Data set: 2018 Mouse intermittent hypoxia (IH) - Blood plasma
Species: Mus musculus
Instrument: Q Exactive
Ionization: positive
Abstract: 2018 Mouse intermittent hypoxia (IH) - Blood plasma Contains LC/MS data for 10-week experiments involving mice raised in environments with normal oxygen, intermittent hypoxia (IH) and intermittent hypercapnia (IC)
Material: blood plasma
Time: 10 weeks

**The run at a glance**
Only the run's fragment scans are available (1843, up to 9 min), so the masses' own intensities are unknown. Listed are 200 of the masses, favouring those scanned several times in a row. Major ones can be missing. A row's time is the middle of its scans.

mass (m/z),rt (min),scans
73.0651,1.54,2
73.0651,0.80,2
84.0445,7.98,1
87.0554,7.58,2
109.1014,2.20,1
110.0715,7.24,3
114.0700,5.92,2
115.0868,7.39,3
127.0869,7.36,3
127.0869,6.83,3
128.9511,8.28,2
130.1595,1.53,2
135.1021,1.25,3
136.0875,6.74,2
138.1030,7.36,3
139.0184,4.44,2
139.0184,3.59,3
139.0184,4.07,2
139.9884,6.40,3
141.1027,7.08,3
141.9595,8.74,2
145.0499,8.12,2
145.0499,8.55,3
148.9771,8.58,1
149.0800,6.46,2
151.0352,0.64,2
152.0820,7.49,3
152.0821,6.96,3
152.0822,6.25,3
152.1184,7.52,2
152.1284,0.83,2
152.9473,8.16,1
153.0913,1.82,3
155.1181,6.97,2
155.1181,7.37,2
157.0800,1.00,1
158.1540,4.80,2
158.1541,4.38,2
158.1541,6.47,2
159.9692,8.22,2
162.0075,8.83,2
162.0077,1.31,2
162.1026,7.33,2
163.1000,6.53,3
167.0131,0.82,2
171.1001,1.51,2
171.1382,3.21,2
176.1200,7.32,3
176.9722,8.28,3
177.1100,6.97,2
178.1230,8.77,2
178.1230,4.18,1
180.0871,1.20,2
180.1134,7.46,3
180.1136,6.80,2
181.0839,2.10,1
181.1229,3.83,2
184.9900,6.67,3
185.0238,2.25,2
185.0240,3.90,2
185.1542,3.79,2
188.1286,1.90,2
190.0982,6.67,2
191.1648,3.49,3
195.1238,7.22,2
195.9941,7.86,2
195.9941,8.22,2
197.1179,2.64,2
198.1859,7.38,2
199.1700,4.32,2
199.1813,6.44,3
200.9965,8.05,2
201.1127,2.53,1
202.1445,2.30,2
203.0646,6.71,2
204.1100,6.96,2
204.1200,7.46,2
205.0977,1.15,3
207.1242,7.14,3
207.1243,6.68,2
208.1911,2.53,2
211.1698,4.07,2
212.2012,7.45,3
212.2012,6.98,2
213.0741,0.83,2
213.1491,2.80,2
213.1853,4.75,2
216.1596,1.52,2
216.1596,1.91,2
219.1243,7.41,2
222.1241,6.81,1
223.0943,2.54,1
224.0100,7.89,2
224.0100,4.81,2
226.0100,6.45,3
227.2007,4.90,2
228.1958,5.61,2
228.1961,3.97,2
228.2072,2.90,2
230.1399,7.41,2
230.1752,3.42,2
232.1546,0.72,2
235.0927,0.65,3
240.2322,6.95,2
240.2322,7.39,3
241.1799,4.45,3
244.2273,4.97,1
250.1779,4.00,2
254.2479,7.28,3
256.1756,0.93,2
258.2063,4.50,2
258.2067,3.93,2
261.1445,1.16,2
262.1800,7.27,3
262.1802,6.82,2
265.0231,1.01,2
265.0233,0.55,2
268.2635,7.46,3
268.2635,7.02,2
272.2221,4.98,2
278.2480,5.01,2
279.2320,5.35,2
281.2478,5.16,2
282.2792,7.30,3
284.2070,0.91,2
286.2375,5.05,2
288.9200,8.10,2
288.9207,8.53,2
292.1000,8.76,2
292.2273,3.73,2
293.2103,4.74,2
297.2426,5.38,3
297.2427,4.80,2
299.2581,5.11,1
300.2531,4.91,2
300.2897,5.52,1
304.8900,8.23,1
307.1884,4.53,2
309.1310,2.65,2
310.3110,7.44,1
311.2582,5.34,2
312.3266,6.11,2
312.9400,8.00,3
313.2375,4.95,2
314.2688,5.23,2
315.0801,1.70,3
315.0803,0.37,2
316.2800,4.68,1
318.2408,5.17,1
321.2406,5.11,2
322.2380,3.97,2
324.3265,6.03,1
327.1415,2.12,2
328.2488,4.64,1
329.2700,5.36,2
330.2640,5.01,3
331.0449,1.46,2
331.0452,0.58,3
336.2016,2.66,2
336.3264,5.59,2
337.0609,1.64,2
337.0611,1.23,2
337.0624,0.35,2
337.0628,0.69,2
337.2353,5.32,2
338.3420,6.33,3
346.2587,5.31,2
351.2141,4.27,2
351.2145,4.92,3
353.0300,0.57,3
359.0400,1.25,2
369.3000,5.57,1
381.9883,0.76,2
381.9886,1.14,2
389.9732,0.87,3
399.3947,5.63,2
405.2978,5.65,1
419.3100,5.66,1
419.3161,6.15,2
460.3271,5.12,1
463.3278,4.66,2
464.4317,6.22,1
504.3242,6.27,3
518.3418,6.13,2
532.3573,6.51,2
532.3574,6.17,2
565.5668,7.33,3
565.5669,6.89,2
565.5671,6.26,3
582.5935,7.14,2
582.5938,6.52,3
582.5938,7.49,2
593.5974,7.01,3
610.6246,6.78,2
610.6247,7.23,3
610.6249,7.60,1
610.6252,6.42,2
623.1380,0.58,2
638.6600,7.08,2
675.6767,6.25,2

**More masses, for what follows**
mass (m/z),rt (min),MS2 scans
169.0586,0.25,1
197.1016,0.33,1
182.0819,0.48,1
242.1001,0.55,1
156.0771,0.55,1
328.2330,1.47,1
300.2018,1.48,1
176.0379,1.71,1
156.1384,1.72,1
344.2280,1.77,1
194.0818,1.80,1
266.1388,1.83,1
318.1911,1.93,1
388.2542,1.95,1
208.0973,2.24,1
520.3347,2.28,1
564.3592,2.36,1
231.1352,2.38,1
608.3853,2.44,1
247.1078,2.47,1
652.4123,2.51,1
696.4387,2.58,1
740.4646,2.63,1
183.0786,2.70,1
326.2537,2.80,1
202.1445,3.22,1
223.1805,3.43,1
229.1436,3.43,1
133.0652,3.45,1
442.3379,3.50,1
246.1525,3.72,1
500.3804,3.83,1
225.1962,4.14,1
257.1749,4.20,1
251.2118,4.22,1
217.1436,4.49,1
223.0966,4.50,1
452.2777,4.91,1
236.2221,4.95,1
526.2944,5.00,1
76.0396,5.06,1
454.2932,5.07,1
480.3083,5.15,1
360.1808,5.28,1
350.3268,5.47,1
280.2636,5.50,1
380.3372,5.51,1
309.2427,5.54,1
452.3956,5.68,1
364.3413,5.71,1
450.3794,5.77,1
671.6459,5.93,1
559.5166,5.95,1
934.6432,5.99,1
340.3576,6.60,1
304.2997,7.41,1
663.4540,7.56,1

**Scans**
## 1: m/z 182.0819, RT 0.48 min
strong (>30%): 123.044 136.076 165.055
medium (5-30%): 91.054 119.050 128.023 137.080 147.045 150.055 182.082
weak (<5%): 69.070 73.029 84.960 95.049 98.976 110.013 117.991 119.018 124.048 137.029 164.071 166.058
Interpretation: The precursor loses H3N (ammonia) to 165.055, CH2O2 (formic acid (or H2O + CO)) to 136.076. Marker ions: 136.076 tyrosine immonium, 91.054 benzyl/tropylium. [M+H]+ of Tyrosine (C9H11NO3); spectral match. NC(Cc1ccc(O)cc1)C(=O)O. Class: Carboxylic acids and derivatives.

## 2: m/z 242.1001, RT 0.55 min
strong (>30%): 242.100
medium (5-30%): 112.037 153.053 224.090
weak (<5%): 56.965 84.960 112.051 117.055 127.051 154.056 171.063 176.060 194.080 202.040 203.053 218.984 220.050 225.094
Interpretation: [M+Na]+ of C9H17NO5, probably pantothenic acid, CC(C)(CO)C(O)C(=O)NCCC(=O)O. (p = 0.76). Likely class: Organooxygen compounds.
Candidates for C9H17NO5 [M+Na]+, with the chance of each: 0.76 pantothenic acid, CC(C)(CO)C(O)C(=O)NCCC(=O)O; 0.03 CC(C)(CO)C(O)C(=O)OCCC(N)=O; 0.21 not listed

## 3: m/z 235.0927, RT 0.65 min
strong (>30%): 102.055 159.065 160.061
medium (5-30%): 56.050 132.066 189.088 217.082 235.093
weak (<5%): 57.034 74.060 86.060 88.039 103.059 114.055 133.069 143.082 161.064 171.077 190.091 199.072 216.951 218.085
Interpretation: Assigned ions: 160.061 C6H10NO4+, 159.065 C7H11O4+, 132.066 C5H10NO3+, 102.055 C4H8NO2+. [M+H]+ of C8H14N2O6, probably Ethylenediaminetriacetic acid, O=C(O)CNCCN(CC(=O)O)CC(=O)O. (p = 0.70). Likely class: Carboxylic acids and derivatives.
Candidates for C8H14N2O6 [M+H]+, with the chance of each: 0.70 Ethylenediaminetriacetic acid, O=C(O)CNCCN(CC(=O)O)CC(=O)O; 0.30 not listed

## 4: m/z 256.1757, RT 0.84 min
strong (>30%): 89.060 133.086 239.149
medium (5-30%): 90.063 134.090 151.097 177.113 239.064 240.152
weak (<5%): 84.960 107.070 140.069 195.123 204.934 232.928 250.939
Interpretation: C10H22O6, seen as [M+NH4]+; assigned to pentaethylene glycol, OCCOCCOCCOCCOCCO. (p = 0.90). Likely class: Organooxygen compounds.
Candidates for C10H22O6 [M+NH4]+, with the chance of each: 0.90 pentaethylene glycol, OCCOCCOCCOCCOCCO; 0.10 not listed

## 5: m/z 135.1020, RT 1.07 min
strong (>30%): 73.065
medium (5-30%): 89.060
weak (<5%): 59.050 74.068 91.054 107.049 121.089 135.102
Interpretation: [M+H]+ of C6H14O3, probably 2-(2-Ethoxyethoxy)ethanol, CCOCCOCCO. (p = 0.80). Likely class: Organooxygen compounds.
Candidates for C6H14O3 [M+H]+, with the chance of each: 0.80 2-(2-Ethoxyethoxy)ethanol, CCOCCOCCO; 0.20 not listed

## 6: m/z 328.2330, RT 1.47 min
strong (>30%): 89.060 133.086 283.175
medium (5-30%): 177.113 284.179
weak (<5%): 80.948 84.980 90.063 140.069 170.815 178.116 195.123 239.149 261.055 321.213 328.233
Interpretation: Tentatively CCOCCOCCOCCOCCOCCOCCO (C14H30O7, [M+NH4]+). (p = 0.63). Likely class: Organooxygen compounds.
Candidates for C14H30O7 [M+NH4]+, with the chance of each: 0.63 CCOCCOCCOCCOCCOCCOCCO; 0.37 not listed

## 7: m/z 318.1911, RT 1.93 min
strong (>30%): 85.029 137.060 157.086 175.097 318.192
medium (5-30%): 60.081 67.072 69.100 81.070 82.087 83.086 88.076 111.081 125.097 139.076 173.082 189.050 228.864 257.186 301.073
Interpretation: Lipid: CAR 8:1;O2 (C15H27NO6, [M+H]+).

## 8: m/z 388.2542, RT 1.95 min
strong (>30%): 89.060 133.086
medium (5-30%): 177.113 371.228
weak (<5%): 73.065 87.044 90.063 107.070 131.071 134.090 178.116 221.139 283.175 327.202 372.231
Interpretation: Fragments: 371.228 C16H35O9+, 177.113 C8H17O4+, 133.086 C6H13O3+, 89.060 C4H9O2+. [M+NH4]+ of C16H34O9, probably Octaethylene glycol, OCCOCCOCCOCCOCCOCCOCCOCCO. (p = 0.90). Likely class: Organooxygen compounds.
Candidates for C16H34O9 [M+NH4]+, with the chance of each: 0.90 Octaethylene glycol, OCCOCCOCCOCCOCCOCCOCCOCCO; 0.10 not listed

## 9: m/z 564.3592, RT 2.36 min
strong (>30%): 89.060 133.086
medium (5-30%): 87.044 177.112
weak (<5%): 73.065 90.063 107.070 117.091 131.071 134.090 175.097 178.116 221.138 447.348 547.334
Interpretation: Level 2: dodecaethylene glycol | C24H50O13 | [M+NH4]+ | OCCOCCOCCOCCOCCOCCOCCOCCOCCOCCOCCOCCO Isomers are not excluded. Class: Organic oxygen compounds > Organooxygen compounds.

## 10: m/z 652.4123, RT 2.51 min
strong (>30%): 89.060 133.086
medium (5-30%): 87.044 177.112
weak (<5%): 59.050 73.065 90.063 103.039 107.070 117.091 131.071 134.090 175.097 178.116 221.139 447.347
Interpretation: [M+NH4]+ of C28H58O15. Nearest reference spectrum HO-PEG14-OH, O(CCOCCOCCOCCOCCOCCO)CCOCCOCCOCCOCCOCCOCCOCCO; the fit is partial, so an isomer is as likely.

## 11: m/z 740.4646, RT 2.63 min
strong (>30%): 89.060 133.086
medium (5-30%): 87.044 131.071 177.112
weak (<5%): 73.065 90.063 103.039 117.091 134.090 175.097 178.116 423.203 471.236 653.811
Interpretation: [M+NH4]+ of C32H66O17, probably HO-PEG16-OH, OCCOCCOCCOCCOCCOCCOCCOCCOCCOCCOCCOCCOCCOCCOCCOCCO. (p = 0.84). Likely class: Organooxygen compounds.
Candidates for C32H66O17 [M+NH4]+, with the chance of each: 0.84 HO-PEG16-OH, OCCOCCOCCOCCOCCOCCOCCOCCOCCOCCOCCOCCOCCOCCOCCOCCO; 0.16 not listed

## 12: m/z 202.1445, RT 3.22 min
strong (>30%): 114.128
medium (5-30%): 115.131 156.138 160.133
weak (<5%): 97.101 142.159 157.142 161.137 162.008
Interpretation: Fragments: 160.133 C8H18NO2+, 114.128 C7H16N+. [M+H]+ of C10H19NO3, probably N-Acetylaminooctanoic acid, CCCCCCC(NC(C)=O)C(=O)O. (p = 0.73). Likely class: Carboxylic acids and derivatives.
Candidates for C10H19NO3 [M+H]+, with the chance of each: 0.73 N-Acetylaminooctanoic acid, CCCCCCC(NC(C)=O)C(=O)O; 0.27 not listed

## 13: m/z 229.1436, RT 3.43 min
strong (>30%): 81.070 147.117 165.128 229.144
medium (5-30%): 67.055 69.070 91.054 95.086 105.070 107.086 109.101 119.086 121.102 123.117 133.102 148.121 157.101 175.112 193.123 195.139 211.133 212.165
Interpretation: [M+H]+ of C12H20O4. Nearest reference: FA 12:2;O2; the fit is partial. Class: fatty acid.

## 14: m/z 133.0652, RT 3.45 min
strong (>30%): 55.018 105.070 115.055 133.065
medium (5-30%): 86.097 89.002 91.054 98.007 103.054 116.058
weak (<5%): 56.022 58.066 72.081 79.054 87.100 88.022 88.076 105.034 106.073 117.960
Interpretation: Assigned ions: 115.055 C9H7+, 105.070 C8H9+, 55.018 C3H3O+. Level 2: cinnamaldehyde | C9H8O | [M+H]+ | O=CC=Cc1ccccc1. Class: Cinnamaldehydes.

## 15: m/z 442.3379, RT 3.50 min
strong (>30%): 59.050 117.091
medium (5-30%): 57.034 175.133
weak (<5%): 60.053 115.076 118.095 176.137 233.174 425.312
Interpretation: [M+NH4]+ of C21H44O8, probably PPG (7), CC(O)COC(C)COC(C)COC(C)COC(C)COC(C)COC(C)CO. (p = 0.86). Likely class: Organooxygen compounds.
Candidates for C21H44O8 [M+NH4]+, with the chance of each: 0.86 PPG (7), CC(O)COC(C)COC(C)COC(C)COC(C)COC(C)COC(C)CO; 0.03 CC(O)COCC(C)OCC(C)OCC(C)OCC(C)OCC(C)OCC(C)O; 0.11 not listed

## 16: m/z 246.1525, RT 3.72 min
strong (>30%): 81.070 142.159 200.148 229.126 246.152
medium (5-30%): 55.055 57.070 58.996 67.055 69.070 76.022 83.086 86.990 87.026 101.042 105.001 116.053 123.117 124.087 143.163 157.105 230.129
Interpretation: [M+H]+ of C12H23NO2S, probably 2-octyl-1,3-thiazolidine-4-carboxylic acid, CCCCCCCCC1NC(C(=O)O)CS1. (p = 0.70). Likely class: Carboxylic acids and derivatives.
Candidates for C12H23NO2S [M+H]+, with the chance of each: 0.70 2-octyl-1,3-thiazolidine-4-carboxylic acid, CCCCCCCCC1NC(C(=O)O)CS1; 0.30 not listed

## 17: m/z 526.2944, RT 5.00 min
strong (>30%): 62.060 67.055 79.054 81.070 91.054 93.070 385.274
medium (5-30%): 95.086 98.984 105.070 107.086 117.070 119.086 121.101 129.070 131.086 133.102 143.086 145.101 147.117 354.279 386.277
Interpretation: Fragments are those of a lysophosphatidylethanolamine. Mass fits LPE 22:6, C27H44NO7P, as [M+H]+. The chain is known only by its carbons and double bonds.

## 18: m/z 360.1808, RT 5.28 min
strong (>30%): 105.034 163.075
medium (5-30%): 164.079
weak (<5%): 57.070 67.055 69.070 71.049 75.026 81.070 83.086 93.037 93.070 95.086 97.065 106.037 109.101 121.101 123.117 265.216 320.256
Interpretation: Tentatively Di(propylene glycol) dibenzoate, CC(COCC(C)OC(=O)c1ccccc1)OC(=O)c1ccccc1 (C20H22O5, [M+NH4]+). (p = 0.62). Likely class: Benzene and substituted derivatives.
Candidates for C20H22O5 [M+NH4]+, with the chance of each: 0.62 Di(propylene glycol) dibenzoate, CC(COCC(C)OC(=O)c1ccccc1)OC(=O)c1ccccc1; 0.14 2-(2-benzoyloxypropoxy)propyl benzoate, CC(COC(=O)c1ccccc1)OCC(C)OC(=O)c1ccccc1; 0.06 2-(1-benzoyloxypropan-2-yloxy)propyl benzoate, CC(COC(=O)c1ccccc1)OC(C)COC(=O)c1ccccc1; 0.04 3-(3-benzoyloxypropoxy)propyl benzoate, O=C(OCCCOCCCOC(=O)c1ccccc1)c1ccccc1; 0.14 not listed

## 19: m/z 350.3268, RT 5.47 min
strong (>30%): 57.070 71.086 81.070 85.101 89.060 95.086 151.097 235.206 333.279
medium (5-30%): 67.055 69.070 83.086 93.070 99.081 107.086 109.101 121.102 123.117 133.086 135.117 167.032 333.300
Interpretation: Assigned ions: 151.097 C6H15O4+, 95.086 C7H11+, 85.101 C6H13+, 81.070 C6H9+, 71.086 C5H11+, 57.070 C4H9+. [M+NH4]+ of C19H40O4; a weak lead is 2-[2-(2-tridecoxyethoxy)ethoxy]ethanol, CCCCCCCCCCCCCOCCOCCOCCO or something close to it. (p = 0.52). Likely class: Organooxygen compounds.
Candidates for C19H40O4 [M+NH4]+, with the chance of each: 0.41 2-[2-(2-tridecoxyethoxy)ethoxy]ethanol, CCCCCCCCCCCCCOCCOCCOCCO; 0.04 2-[2-[2-(11-methyldodecoxy)ethoxy]ethoxy]ethanol, CC(C)CCCCCCCCCCOCCOCCOCCO; 0.55 not listed

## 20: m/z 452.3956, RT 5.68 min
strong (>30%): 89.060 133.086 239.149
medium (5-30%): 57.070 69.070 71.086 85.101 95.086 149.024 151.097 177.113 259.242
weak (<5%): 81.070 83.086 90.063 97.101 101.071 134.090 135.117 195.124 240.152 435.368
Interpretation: [M+NH4]+ of C24H50O6; a weak lead is CCCCCCCCCCCCCCOCCOCCOCCOCCOCCO or something close to it. (p = 0.54) Likely class: Organooxygen compounds.

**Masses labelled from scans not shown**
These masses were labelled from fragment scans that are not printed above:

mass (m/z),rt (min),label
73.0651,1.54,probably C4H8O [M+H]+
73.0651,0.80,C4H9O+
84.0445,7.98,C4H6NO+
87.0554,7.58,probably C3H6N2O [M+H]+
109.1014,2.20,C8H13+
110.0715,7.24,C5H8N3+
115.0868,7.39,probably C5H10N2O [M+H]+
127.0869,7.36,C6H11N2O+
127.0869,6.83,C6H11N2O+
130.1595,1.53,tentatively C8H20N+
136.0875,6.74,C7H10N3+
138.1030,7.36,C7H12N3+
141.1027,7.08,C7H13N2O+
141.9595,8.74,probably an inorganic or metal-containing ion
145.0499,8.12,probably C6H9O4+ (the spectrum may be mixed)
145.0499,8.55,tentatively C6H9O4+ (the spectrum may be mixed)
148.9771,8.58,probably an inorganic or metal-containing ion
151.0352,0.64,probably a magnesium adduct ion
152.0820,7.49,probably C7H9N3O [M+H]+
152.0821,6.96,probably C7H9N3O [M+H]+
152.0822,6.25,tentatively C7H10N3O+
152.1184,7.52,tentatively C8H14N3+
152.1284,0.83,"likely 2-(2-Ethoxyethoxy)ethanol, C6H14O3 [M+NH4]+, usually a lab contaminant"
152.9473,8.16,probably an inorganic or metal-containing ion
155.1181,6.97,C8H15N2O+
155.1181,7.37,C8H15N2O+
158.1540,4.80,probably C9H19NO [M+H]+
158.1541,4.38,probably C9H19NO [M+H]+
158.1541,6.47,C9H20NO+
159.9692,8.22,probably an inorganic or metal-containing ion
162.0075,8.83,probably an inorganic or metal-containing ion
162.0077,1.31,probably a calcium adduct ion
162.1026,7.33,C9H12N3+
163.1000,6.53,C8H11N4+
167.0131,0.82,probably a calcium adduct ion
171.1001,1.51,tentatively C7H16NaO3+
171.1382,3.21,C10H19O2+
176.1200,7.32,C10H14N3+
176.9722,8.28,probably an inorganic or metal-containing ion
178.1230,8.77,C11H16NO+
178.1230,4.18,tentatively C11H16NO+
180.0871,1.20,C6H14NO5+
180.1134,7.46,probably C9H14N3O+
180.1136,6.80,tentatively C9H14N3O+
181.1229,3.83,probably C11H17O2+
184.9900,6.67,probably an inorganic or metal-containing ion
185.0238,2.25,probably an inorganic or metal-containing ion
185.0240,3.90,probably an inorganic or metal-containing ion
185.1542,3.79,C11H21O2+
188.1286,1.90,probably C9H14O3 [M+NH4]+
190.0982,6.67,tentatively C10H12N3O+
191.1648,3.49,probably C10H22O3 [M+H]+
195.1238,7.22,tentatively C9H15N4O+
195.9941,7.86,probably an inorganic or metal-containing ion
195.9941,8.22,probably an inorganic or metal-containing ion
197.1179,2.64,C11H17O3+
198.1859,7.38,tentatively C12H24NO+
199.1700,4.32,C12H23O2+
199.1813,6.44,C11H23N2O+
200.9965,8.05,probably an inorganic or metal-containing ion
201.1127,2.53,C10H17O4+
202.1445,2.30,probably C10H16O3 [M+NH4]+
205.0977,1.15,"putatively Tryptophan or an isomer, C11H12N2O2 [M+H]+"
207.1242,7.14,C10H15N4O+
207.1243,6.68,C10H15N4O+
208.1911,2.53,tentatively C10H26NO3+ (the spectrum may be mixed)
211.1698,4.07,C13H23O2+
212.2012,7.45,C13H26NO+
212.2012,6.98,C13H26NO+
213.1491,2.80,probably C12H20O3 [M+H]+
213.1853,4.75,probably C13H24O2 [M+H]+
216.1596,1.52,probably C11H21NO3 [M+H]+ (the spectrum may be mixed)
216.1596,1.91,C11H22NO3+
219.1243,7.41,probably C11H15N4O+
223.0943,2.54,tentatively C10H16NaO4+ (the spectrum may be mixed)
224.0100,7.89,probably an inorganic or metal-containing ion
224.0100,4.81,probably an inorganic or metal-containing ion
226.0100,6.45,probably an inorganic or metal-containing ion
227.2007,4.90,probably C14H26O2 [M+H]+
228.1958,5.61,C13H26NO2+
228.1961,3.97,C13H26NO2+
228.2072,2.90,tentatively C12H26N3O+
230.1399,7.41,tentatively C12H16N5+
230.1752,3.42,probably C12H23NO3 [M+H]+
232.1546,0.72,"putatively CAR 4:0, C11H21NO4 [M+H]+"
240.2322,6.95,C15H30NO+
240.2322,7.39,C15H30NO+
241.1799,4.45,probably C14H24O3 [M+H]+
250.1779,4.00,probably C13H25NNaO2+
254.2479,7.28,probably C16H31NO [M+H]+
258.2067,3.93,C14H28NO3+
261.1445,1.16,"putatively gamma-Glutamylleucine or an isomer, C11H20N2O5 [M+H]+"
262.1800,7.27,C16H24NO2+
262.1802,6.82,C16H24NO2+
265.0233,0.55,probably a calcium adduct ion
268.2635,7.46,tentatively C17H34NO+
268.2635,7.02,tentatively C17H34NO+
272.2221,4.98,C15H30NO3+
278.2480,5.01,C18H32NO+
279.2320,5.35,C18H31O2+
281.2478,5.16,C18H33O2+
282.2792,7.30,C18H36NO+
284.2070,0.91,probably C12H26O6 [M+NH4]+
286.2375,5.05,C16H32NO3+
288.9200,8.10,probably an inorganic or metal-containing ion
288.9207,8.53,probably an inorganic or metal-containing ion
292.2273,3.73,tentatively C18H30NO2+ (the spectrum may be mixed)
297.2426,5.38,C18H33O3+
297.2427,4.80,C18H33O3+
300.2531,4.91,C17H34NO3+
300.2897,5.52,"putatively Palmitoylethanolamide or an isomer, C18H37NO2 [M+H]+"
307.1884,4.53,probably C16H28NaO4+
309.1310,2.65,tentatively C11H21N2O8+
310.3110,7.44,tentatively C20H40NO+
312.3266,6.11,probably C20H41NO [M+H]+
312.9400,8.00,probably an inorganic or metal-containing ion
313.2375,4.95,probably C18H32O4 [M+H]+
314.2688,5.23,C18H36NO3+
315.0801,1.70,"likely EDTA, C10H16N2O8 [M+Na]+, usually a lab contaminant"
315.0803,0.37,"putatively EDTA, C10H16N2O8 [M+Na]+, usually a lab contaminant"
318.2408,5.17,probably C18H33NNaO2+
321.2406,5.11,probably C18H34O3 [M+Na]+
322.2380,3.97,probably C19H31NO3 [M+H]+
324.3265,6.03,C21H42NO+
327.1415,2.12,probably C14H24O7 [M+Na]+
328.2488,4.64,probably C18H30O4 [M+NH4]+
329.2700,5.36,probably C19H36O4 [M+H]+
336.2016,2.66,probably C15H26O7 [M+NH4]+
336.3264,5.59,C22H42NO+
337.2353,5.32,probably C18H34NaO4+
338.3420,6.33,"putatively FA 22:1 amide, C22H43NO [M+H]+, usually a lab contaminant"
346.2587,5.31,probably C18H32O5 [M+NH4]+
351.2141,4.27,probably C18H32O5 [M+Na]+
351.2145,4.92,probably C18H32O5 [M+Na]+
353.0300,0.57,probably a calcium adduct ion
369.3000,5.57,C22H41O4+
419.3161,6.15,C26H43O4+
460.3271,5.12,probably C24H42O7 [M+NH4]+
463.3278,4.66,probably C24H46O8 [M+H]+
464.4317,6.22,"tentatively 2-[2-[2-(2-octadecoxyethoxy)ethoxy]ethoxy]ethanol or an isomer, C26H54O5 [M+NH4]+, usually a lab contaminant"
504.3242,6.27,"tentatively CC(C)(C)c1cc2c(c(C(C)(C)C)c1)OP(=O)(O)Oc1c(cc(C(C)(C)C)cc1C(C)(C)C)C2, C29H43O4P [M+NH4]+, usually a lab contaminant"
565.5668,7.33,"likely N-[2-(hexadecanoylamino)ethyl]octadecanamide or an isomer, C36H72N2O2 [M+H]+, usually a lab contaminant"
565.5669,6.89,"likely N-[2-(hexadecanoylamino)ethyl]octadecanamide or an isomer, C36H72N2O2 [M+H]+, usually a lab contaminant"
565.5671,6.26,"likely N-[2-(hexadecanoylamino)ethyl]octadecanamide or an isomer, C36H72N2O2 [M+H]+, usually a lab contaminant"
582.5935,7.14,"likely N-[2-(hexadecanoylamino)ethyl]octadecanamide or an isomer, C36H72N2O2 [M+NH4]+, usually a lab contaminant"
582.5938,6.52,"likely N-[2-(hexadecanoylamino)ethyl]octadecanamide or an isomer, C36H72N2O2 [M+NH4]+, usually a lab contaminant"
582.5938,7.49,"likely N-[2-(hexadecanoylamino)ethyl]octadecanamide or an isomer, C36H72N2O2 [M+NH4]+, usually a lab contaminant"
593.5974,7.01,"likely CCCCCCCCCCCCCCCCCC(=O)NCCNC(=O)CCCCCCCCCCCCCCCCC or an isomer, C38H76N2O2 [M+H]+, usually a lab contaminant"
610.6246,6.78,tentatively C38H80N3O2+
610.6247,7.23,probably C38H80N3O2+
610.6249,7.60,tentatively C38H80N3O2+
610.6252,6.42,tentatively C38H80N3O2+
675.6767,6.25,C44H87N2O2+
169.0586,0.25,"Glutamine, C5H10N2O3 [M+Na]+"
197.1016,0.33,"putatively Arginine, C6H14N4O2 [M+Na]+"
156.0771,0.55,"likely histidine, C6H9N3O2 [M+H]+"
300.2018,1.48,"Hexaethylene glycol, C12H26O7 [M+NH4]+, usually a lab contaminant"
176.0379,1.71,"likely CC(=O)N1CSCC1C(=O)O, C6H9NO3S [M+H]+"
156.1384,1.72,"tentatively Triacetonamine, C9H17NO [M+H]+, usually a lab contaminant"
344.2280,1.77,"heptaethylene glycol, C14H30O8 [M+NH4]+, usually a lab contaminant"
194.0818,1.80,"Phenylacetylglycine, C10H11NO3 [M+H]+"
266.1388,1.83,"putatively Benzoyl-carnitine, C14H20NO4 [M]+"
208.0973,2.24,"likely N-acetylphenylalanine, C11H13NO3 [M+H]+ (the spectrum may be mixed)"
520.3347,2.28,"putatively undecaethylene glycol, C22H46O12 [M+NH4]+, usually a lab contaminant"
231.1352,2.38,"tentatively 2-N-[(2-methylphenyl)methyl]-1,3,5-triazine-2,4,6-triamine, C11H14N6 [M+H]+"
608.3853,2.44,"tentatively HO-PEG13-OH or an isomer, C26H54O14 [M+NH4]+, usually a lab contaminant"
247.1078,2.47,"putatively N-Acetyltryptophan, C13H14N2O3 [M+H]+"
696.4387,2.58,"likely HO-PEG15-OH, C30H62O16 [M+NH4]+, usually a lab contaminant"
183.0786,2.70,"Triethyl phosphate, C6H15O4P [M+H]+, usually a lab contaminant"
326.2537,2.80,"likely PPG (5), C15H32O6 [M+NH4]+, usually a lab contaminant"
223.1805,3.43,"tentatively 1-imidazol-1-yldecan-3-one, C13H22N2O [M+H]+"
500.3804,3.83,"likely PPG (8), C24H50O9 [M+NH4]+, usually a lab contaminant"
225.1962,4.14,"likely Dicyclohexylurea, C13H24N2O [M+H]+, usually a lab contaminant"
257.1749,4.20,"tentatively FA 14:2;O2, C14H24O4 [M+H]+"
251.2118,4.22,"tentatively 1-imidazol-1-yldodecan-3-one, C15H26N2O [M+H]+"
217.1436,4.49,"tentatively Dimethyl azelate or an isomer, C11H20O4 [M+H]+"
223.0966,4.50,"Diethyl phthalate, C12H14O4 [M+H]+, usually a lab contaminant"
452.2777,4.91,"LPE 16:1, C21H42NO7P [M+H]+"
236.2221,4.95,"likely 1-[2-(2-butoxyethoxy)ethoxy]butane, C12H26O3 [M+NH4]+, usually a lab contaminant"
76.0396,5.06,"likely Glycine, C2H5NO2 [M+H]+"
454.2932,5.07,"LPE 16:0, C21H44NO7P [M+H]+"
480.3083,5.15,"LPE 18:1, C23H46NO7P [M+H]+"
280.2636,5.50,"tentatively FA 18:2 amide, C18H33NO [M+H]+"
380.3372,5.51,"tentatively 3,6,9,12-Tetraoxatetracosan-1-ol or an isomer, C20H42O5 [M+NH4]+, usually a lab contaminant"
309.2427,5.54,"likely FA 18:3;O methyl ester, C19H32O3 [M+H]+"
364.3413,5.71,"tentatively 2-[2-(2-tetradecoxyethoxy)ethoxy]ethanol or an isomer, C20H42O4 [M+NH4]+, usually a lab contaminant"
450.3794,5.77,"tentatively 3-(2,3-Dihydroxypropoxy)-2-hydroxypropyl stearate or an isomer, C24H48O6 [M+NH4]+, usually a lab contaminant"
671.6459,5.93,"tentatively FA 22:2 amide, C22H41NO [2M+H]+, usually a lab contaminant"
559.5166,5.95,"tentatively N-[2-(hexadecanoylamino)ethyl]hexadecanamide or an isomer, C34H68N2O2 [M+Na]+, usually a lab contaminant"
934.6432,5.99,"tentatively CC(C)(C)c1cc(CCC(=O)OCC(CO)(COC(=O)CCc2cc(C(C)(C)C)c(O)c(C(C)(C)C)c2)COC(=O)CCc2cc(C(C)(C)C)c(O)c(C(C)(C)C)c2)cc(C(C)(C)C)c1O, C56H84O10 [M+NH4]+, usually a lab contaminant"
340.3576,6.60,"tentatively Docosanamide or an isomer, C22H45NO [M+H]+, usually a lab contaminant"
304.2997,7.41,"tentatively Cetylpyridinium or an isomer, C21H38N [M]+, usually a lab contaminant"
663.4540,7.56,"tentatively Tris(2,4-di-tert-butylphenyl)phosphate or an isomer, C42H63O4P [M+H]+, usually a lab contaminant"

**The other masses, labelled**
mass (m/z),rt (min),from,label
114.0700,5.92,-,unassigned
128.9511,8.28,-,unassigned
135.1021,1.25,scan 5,"likely 2-(2-Ethoxyethoxy)ethanol, C6H14O3 [M+H]+, usually a lab contaminant"
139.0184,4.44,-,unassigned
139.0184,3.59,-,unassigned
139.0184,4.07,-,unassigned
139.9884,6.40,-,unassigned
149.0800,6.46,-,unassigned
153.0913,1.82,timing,probably [M+H-H2O]+ of the molecule that gives 188.1286 (C9H14O3)
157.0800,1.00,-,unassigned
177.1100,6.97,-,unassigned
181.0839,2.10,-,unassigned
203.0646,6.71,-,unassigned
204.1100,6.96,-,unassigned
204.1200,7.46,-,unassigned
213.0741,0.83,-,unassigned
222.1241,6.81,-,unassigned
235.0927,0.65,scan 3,"likely Ethylenediaminetriacetic acid, C8H14N2O6 [M+H]+"
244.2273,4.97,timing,probably [M+NH4]+ of the molecule that gives 227.2007 (C14H26O2)
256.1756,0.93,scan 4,"pentaethylene glycol, C10H22O6 [M+NH4]+, usually a lab contaminant"
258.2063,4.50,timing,probably [M+NH4]+ of the molecule that gives 241.1799 (C14H24O3)
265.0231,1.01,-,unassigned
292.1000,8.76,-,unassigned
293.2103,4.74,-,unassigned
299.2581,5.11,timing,probably [M+H]+ of the molecule that gives 321.2406 (C18H34O3)
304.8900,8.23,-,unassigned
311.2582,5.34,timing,probably [M+H-H2O]+ of the molecule that gives 329.2700 (C19H36O4)
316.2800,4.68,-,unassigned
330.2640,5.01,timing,probably [M+NH4]+ of the molecule that gives 313.2375 (C18H32O4)
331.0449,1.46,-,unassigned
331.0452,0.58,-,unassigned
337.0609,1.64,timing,"probably [M+2Na-H]+ of the molecule that gives 315.0801 (likely EDTA), usually a lab contaminant"
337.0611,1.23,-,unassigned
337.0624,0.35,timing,"probably [M+2Na-H]+ of the molecule that gives 315.0803 (putatively EDTA), usually a lab contaminant"
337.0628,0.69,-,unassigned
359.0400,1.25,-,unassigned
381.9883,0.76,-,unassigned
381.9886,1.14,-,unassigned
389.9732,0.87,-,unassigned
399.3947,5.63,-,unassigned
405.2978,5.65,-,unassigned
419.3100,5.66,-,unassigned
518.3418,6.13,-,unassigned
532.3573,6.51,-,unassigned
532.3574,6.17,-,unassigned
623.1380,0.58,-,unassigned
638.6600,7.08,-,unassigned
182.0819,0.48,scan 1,"putatively Tyrosine, C9H11NO3 [M+H]+"
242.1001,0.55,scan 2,"likely pantothenic acid, C9H17NO5 [M+Na]+"
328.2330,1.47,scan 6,"tentatively CCOCCOCCOCCOCCOCCOCCO, C14H30O7 [M+NH4]+, usually a lab contaminant"
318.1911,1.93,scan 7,"CAR 8:1;O2, C15H27NO6 [M+H]+"
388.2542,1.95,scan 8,"likely Octaethylene glycol, C16H34O9 [M+NH4]+, usually a lab contaminant"
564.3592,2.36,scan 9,"putatively dodecaethylene glycol, C24H50O13 [M+NH4]+, usually a lab contaminant"
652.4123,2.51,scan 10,"tentatively HO-PEG14-OH or an isomer, C28H58O15 [M+NH4]+, usually a lab contaminant"
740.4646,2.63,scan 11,"likely HO-PEG16-OH, C32H66O17 [M+NH4]+, usually a lab contaminant"
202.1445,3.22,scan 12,"likely N-Acetylaminooctanoic acid, C10H19NO3 [M+H]+"
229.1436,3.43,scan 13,"tentatively FA 12:2;O2 or an isomer, C12H20O4 [M+H]+"
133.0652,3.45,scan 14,"putatively cinnamaldehyde, C9H8O [M+H]+"
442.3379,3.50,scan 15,"likely PPG (7), C21H44O8 [M+NH4]+, usually a lab contaminant"
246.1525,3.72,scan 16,"likely 2-octyl-1,3-thiazolidine-4-carboxylic acid, C12H23NO2S [M+H]+"
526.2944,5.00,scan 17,"LPE 22:6, C27H44NO7P [M+H]+"
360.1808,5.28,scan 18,"tentatively Di(propylene glycol) dibenzoate, C20H22O5 [M+NH4]+, usually a lab contaminant"
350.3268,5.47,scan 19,"tentatively 2-[2-(2-tridecoxyethoxy)ethoxy]ethanol or an isomer, C19H40O4 [M+NH4]+, usually a lab contaminant"
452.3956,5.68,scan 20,"tentatively CCCCCCCCCCCCCCOCCOCCOCCOCCOCCO or an isomer, C24H50O6 [M+NH4]+, usually a lab contaminant"

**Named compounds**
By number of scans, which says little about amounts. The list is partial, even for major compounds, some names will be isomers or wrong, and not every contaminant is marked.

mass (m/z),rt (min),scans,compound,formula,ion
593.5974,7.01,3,"likely CCCCCCCCCCCCCCCCCC(=O)NCCNC(=O)CCCCCCCCCCCCCCCCC or an isomer, usually a lab contaminant",C38H76N2O2,[M+H]+
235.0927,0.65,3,likely Ethylenediaminetriacetic acid,C8H14N2O6,[M+H]+
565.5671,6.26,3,"likely N-[2-(hexadecanoylamino)ethyl]octadecanamide or an isomer, usually a lab contaminant",C36H72N2O2,[M+H]+
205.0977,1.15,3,putatively Tryptophan or an isomer,C11H12N2O2,[M+H]+
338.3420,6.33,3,"putatively FA 22:1 amide, usually a lab contaminant",C22H43NO,[M+H]+
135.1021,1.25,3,"likely 2-(2-Ethoxyethoxy)ethanol, usually a lab contaminant",C6H14O3,[M+H]+
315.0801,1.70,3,"likely EDTA, usually a lab contaminant",C10H16N2O8,[M+Na]+
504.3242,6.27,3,"tentatively CC(C)(C)c1cc2c(c(C(C)(C)C)c1)OP(=O)(O)Oc1c(cc(C(C)(C)C)cc1C(C)(C)C)C2, usually a lab contaminant",C29H43O4P,[M+NH4]+
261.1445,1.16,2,putatively gamma-Glutamylleucine or an isomer,C11H20N2O5,[M+H]+
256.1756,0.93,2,"pentaethylene glycol, usually a lab contaminant",C10H22O6,[M+NH4]+
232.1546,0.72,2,putatively CAR 4:0,C11H21NO4,[M+H]+
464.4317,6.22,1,"tentatively 2-[2-[2-(2-octadecoxyethoxy)ethoxy]ethoxy]ethanol or an isomer, usually a lab contaminant",C26H54O5,[M+NH4]+
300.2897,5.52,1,putatively Palmitoylethanolamide or an isomer,C18H37NO2,[M+H]+
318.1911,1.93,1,CAR 8:1;O2,C15H27NO6,[M+H]+
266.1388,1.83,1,putatively Benzoyl-carnitine,C14H20NO4,[M]+
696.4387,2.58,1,"likely HO-PEG15-OH, usually a lab contaminant",C30H62O16,[M+NH4]+
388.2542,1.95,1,"likely Octaethylene glycol, usually a lab contaminant",C16H34O9,[M+NH4]+
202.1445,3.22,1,likely N-Acetylaminooctanoic acid,C10H19NO3,[M+H]+
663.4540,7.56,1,"tentatively Tris(2,4-di-tert-butylphenyl)phosphate or an isomer, usually a lab contaminant",C42H63O4P,[M+H]+
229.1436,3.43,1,tentatively FA 12:2;O2 or an isomer,C12H20O4,[M+H]+
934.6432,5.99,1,"tentatively CC(C)(C)c1cc(CCC(=O)OCC(CO)(COC(=O)CCc2cc(C(C)(C)C)c(O)c(C(C)(C)C)c2)COC(=O)CCc2cc(C(C)(C)C)c(O)c(C(C)(C)C)c2)cc(C(C)(C)C)c1O, usually a lab contaminant",C56H84O10,[M+NH4]+
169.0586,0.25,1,Glutamine,C5H10N2O3,[M+Na]+
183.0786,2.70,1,"Triethyl phosphate, usually a lab contaminant",C6H15O4P,[M+H]+
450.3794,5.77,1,"tentatively 3-(2,3-Dihydroxypropoxy)-2-hydroxypropyl stearate or an isomer, usually a lab contaminant",C24H48O6,[M+NH4]+
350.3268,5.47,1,"tentatively 2-[2-(2-tridecoxyethoxy)ethoxy]ethanol or an isomer, usually a lab contaminant",C19H40O4,[M+NH4]+
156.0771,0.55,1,likely histidine,C6H9N3O2,[M+H]+
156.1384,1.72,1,"tentatively Triacetonamine, usually a lab contaminant",C9H17NO,[M+H]+
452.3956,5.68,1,"tentatively CCCCCCCCCCCCCCOCCOCCOCCOCCOCCO or an isomer, usually a lab contaminant",C24H50O6,[M+NH4]+
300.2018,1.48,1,"Hexaethylene glycol, usually a lab contaminant",C12H26O7,[M+NH4]+
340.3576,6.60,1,"tentatively Docosanamide or an isomer, usually a lab contaminant",C22H45NO,[M+H]+
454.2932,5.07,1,LPE 16:0,C21H44NO7P,[M+H]+
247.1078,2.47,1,putatively N-Acetyltryptophan,C13H14N2O3,[M+H]+
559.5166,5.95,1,"tentatively N-[2-(hexadecanoylamino)ethyl]hexadecanamide or an isomer, usually a lab contaminant",C34H68N2O2,[M+Na]+
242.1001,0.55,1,likely pantothenic acid,C9H17NO5,[M+Na]+
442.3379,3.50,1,"likely PPG (7), usually a lab contaminant",C21H44O8,[M+NH4]+
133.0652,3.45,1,putatively cinnamaldehyde,C9H8O,[M+H]+
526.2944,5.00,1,LPE 22:6,C27H44NO7P,[M+H]+
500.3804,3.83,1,"likely PPG (8), usually a lab contaminant",C24H50O9,[M+NH4]+
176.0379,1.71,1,likely CC(=O)N1CSCC1C(=O)O,C6H9NO3S,[M+H]+
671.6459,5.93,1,"tentatively FA 22:2 amide, usually a lab contaminant",C22H41NO,[2M+H]+
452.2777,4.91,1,LPE 16:1,C21H42NO7P,[M+H]+
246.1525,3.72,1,"likely 2-octyl-1,3-thiazolidine-4-carboxylic acid",C12H23NO2S,[M+H]+
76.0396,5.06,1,likely Glycine,C2H5NO2,[M+H]+
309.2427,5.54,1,likely FA 18:3;O methyl ester,C19H32O3,[M+H]+
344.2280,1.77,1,"heptaethylene glycol, usually a lab contaminant",C14H30O8,[M+NH4]+
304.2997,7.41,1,"tentatively Cetylpyridinium or an isomer, usually a lab contaminant",C21H38N,[M]+
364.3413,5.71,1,"tentatively 2-[2-(2-tetradecoxyethoxy)ethoxy]ethanol or an isomer, usually a lab contaminant",C20H42O4,[M+NH4]+
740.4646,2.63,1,"likely HO-PEG16-OH, usually a lab contaminant",C32H66O17,[M+NH4]+
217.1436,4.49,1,tentatively Dimethyl azelate or an isomer,C11H20O4,[M+H]+
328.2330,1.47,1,"tentatively CCOCCOCCOCCOCCOCCOCCO, usually a lab contaminant",C14H30O7,[M+NH4]+
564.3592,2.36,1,"putatively dodecaethylene glycol, usually a lab contaminant",C24H50O13,[M+NH4]+
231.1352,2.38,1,"tentatively 2-N-[(2-methylphenyl)methyl]-1,3,5-triazine-2,4,6-triamine",C11H14N6,[M+H]+
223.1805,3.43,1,tentatively 1-imidazol-1-yldecan-3-one,C13H22N2O,[M+H]+
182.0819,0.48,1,putatively Tyrosine,C9H11NO3,[M+H]+
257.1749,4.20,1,tentatively FA 14:2;O2,C14H24O4,[M+H]+
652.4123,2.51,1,"tentatively HO-PEG14-OH or an isomer, usually a lab contaminant",C28H58O15,[M+NH4]+
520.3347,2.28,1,"putatively undecaethylene glycol, usually a lab contaminant",C22H46O12,[M+NH4]+
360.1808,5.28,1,"tentatively Di(propylene glycol) dibenzoate, usually a lab contaminant",C20H22O5,[M+NH4]+
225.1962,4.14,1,"likely Dicyclohexylurea, usually a lab contaminant",C13H24N2O,[M+H]+
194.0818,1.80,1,Phenylacetylglycine,C10H11NO3,[M+H]+
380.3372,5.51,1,"tentatively 3,6,9,12-Tetraoxatetracosan-1-ol or an isomer, usually a lab contaminant",C20H42O5,[M+NH4]+
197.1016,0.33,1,putatively Arginine,C6H14N4O2,[M+Na]+
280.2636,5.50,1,tentatively FA 18:2 amide,C18H33NO,[M+H]+
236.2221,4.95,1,"likely 1-[2-(2-butoxyethoxy)ethoxy]butane, usually a lab contaminant",C12H26O3,[M+NH4]+
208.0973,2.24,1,likely N-acetylphenylalanine (the spectrum may be mixed),C11H13NO3,[M+H]+
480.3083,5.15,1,LPE 18:1,C23H46NO7P,[M+H]+
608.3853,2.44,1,"tentatively HO-PEG13-OH or an isomer, usually a lab contaminant",C26H54O14,[M+NH4]+
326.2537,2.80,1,"likely PPG (5), usually a lab contaminant",C15H32O6,[M+NH4]+
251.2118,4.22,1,tentatively 1-imidazol-1-yldodecan-3-one,C15H26N2O,[M+H]+
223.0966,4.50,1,"Diethyl phthalate, usually a lab contaminant",C12H14O4,[M+H]+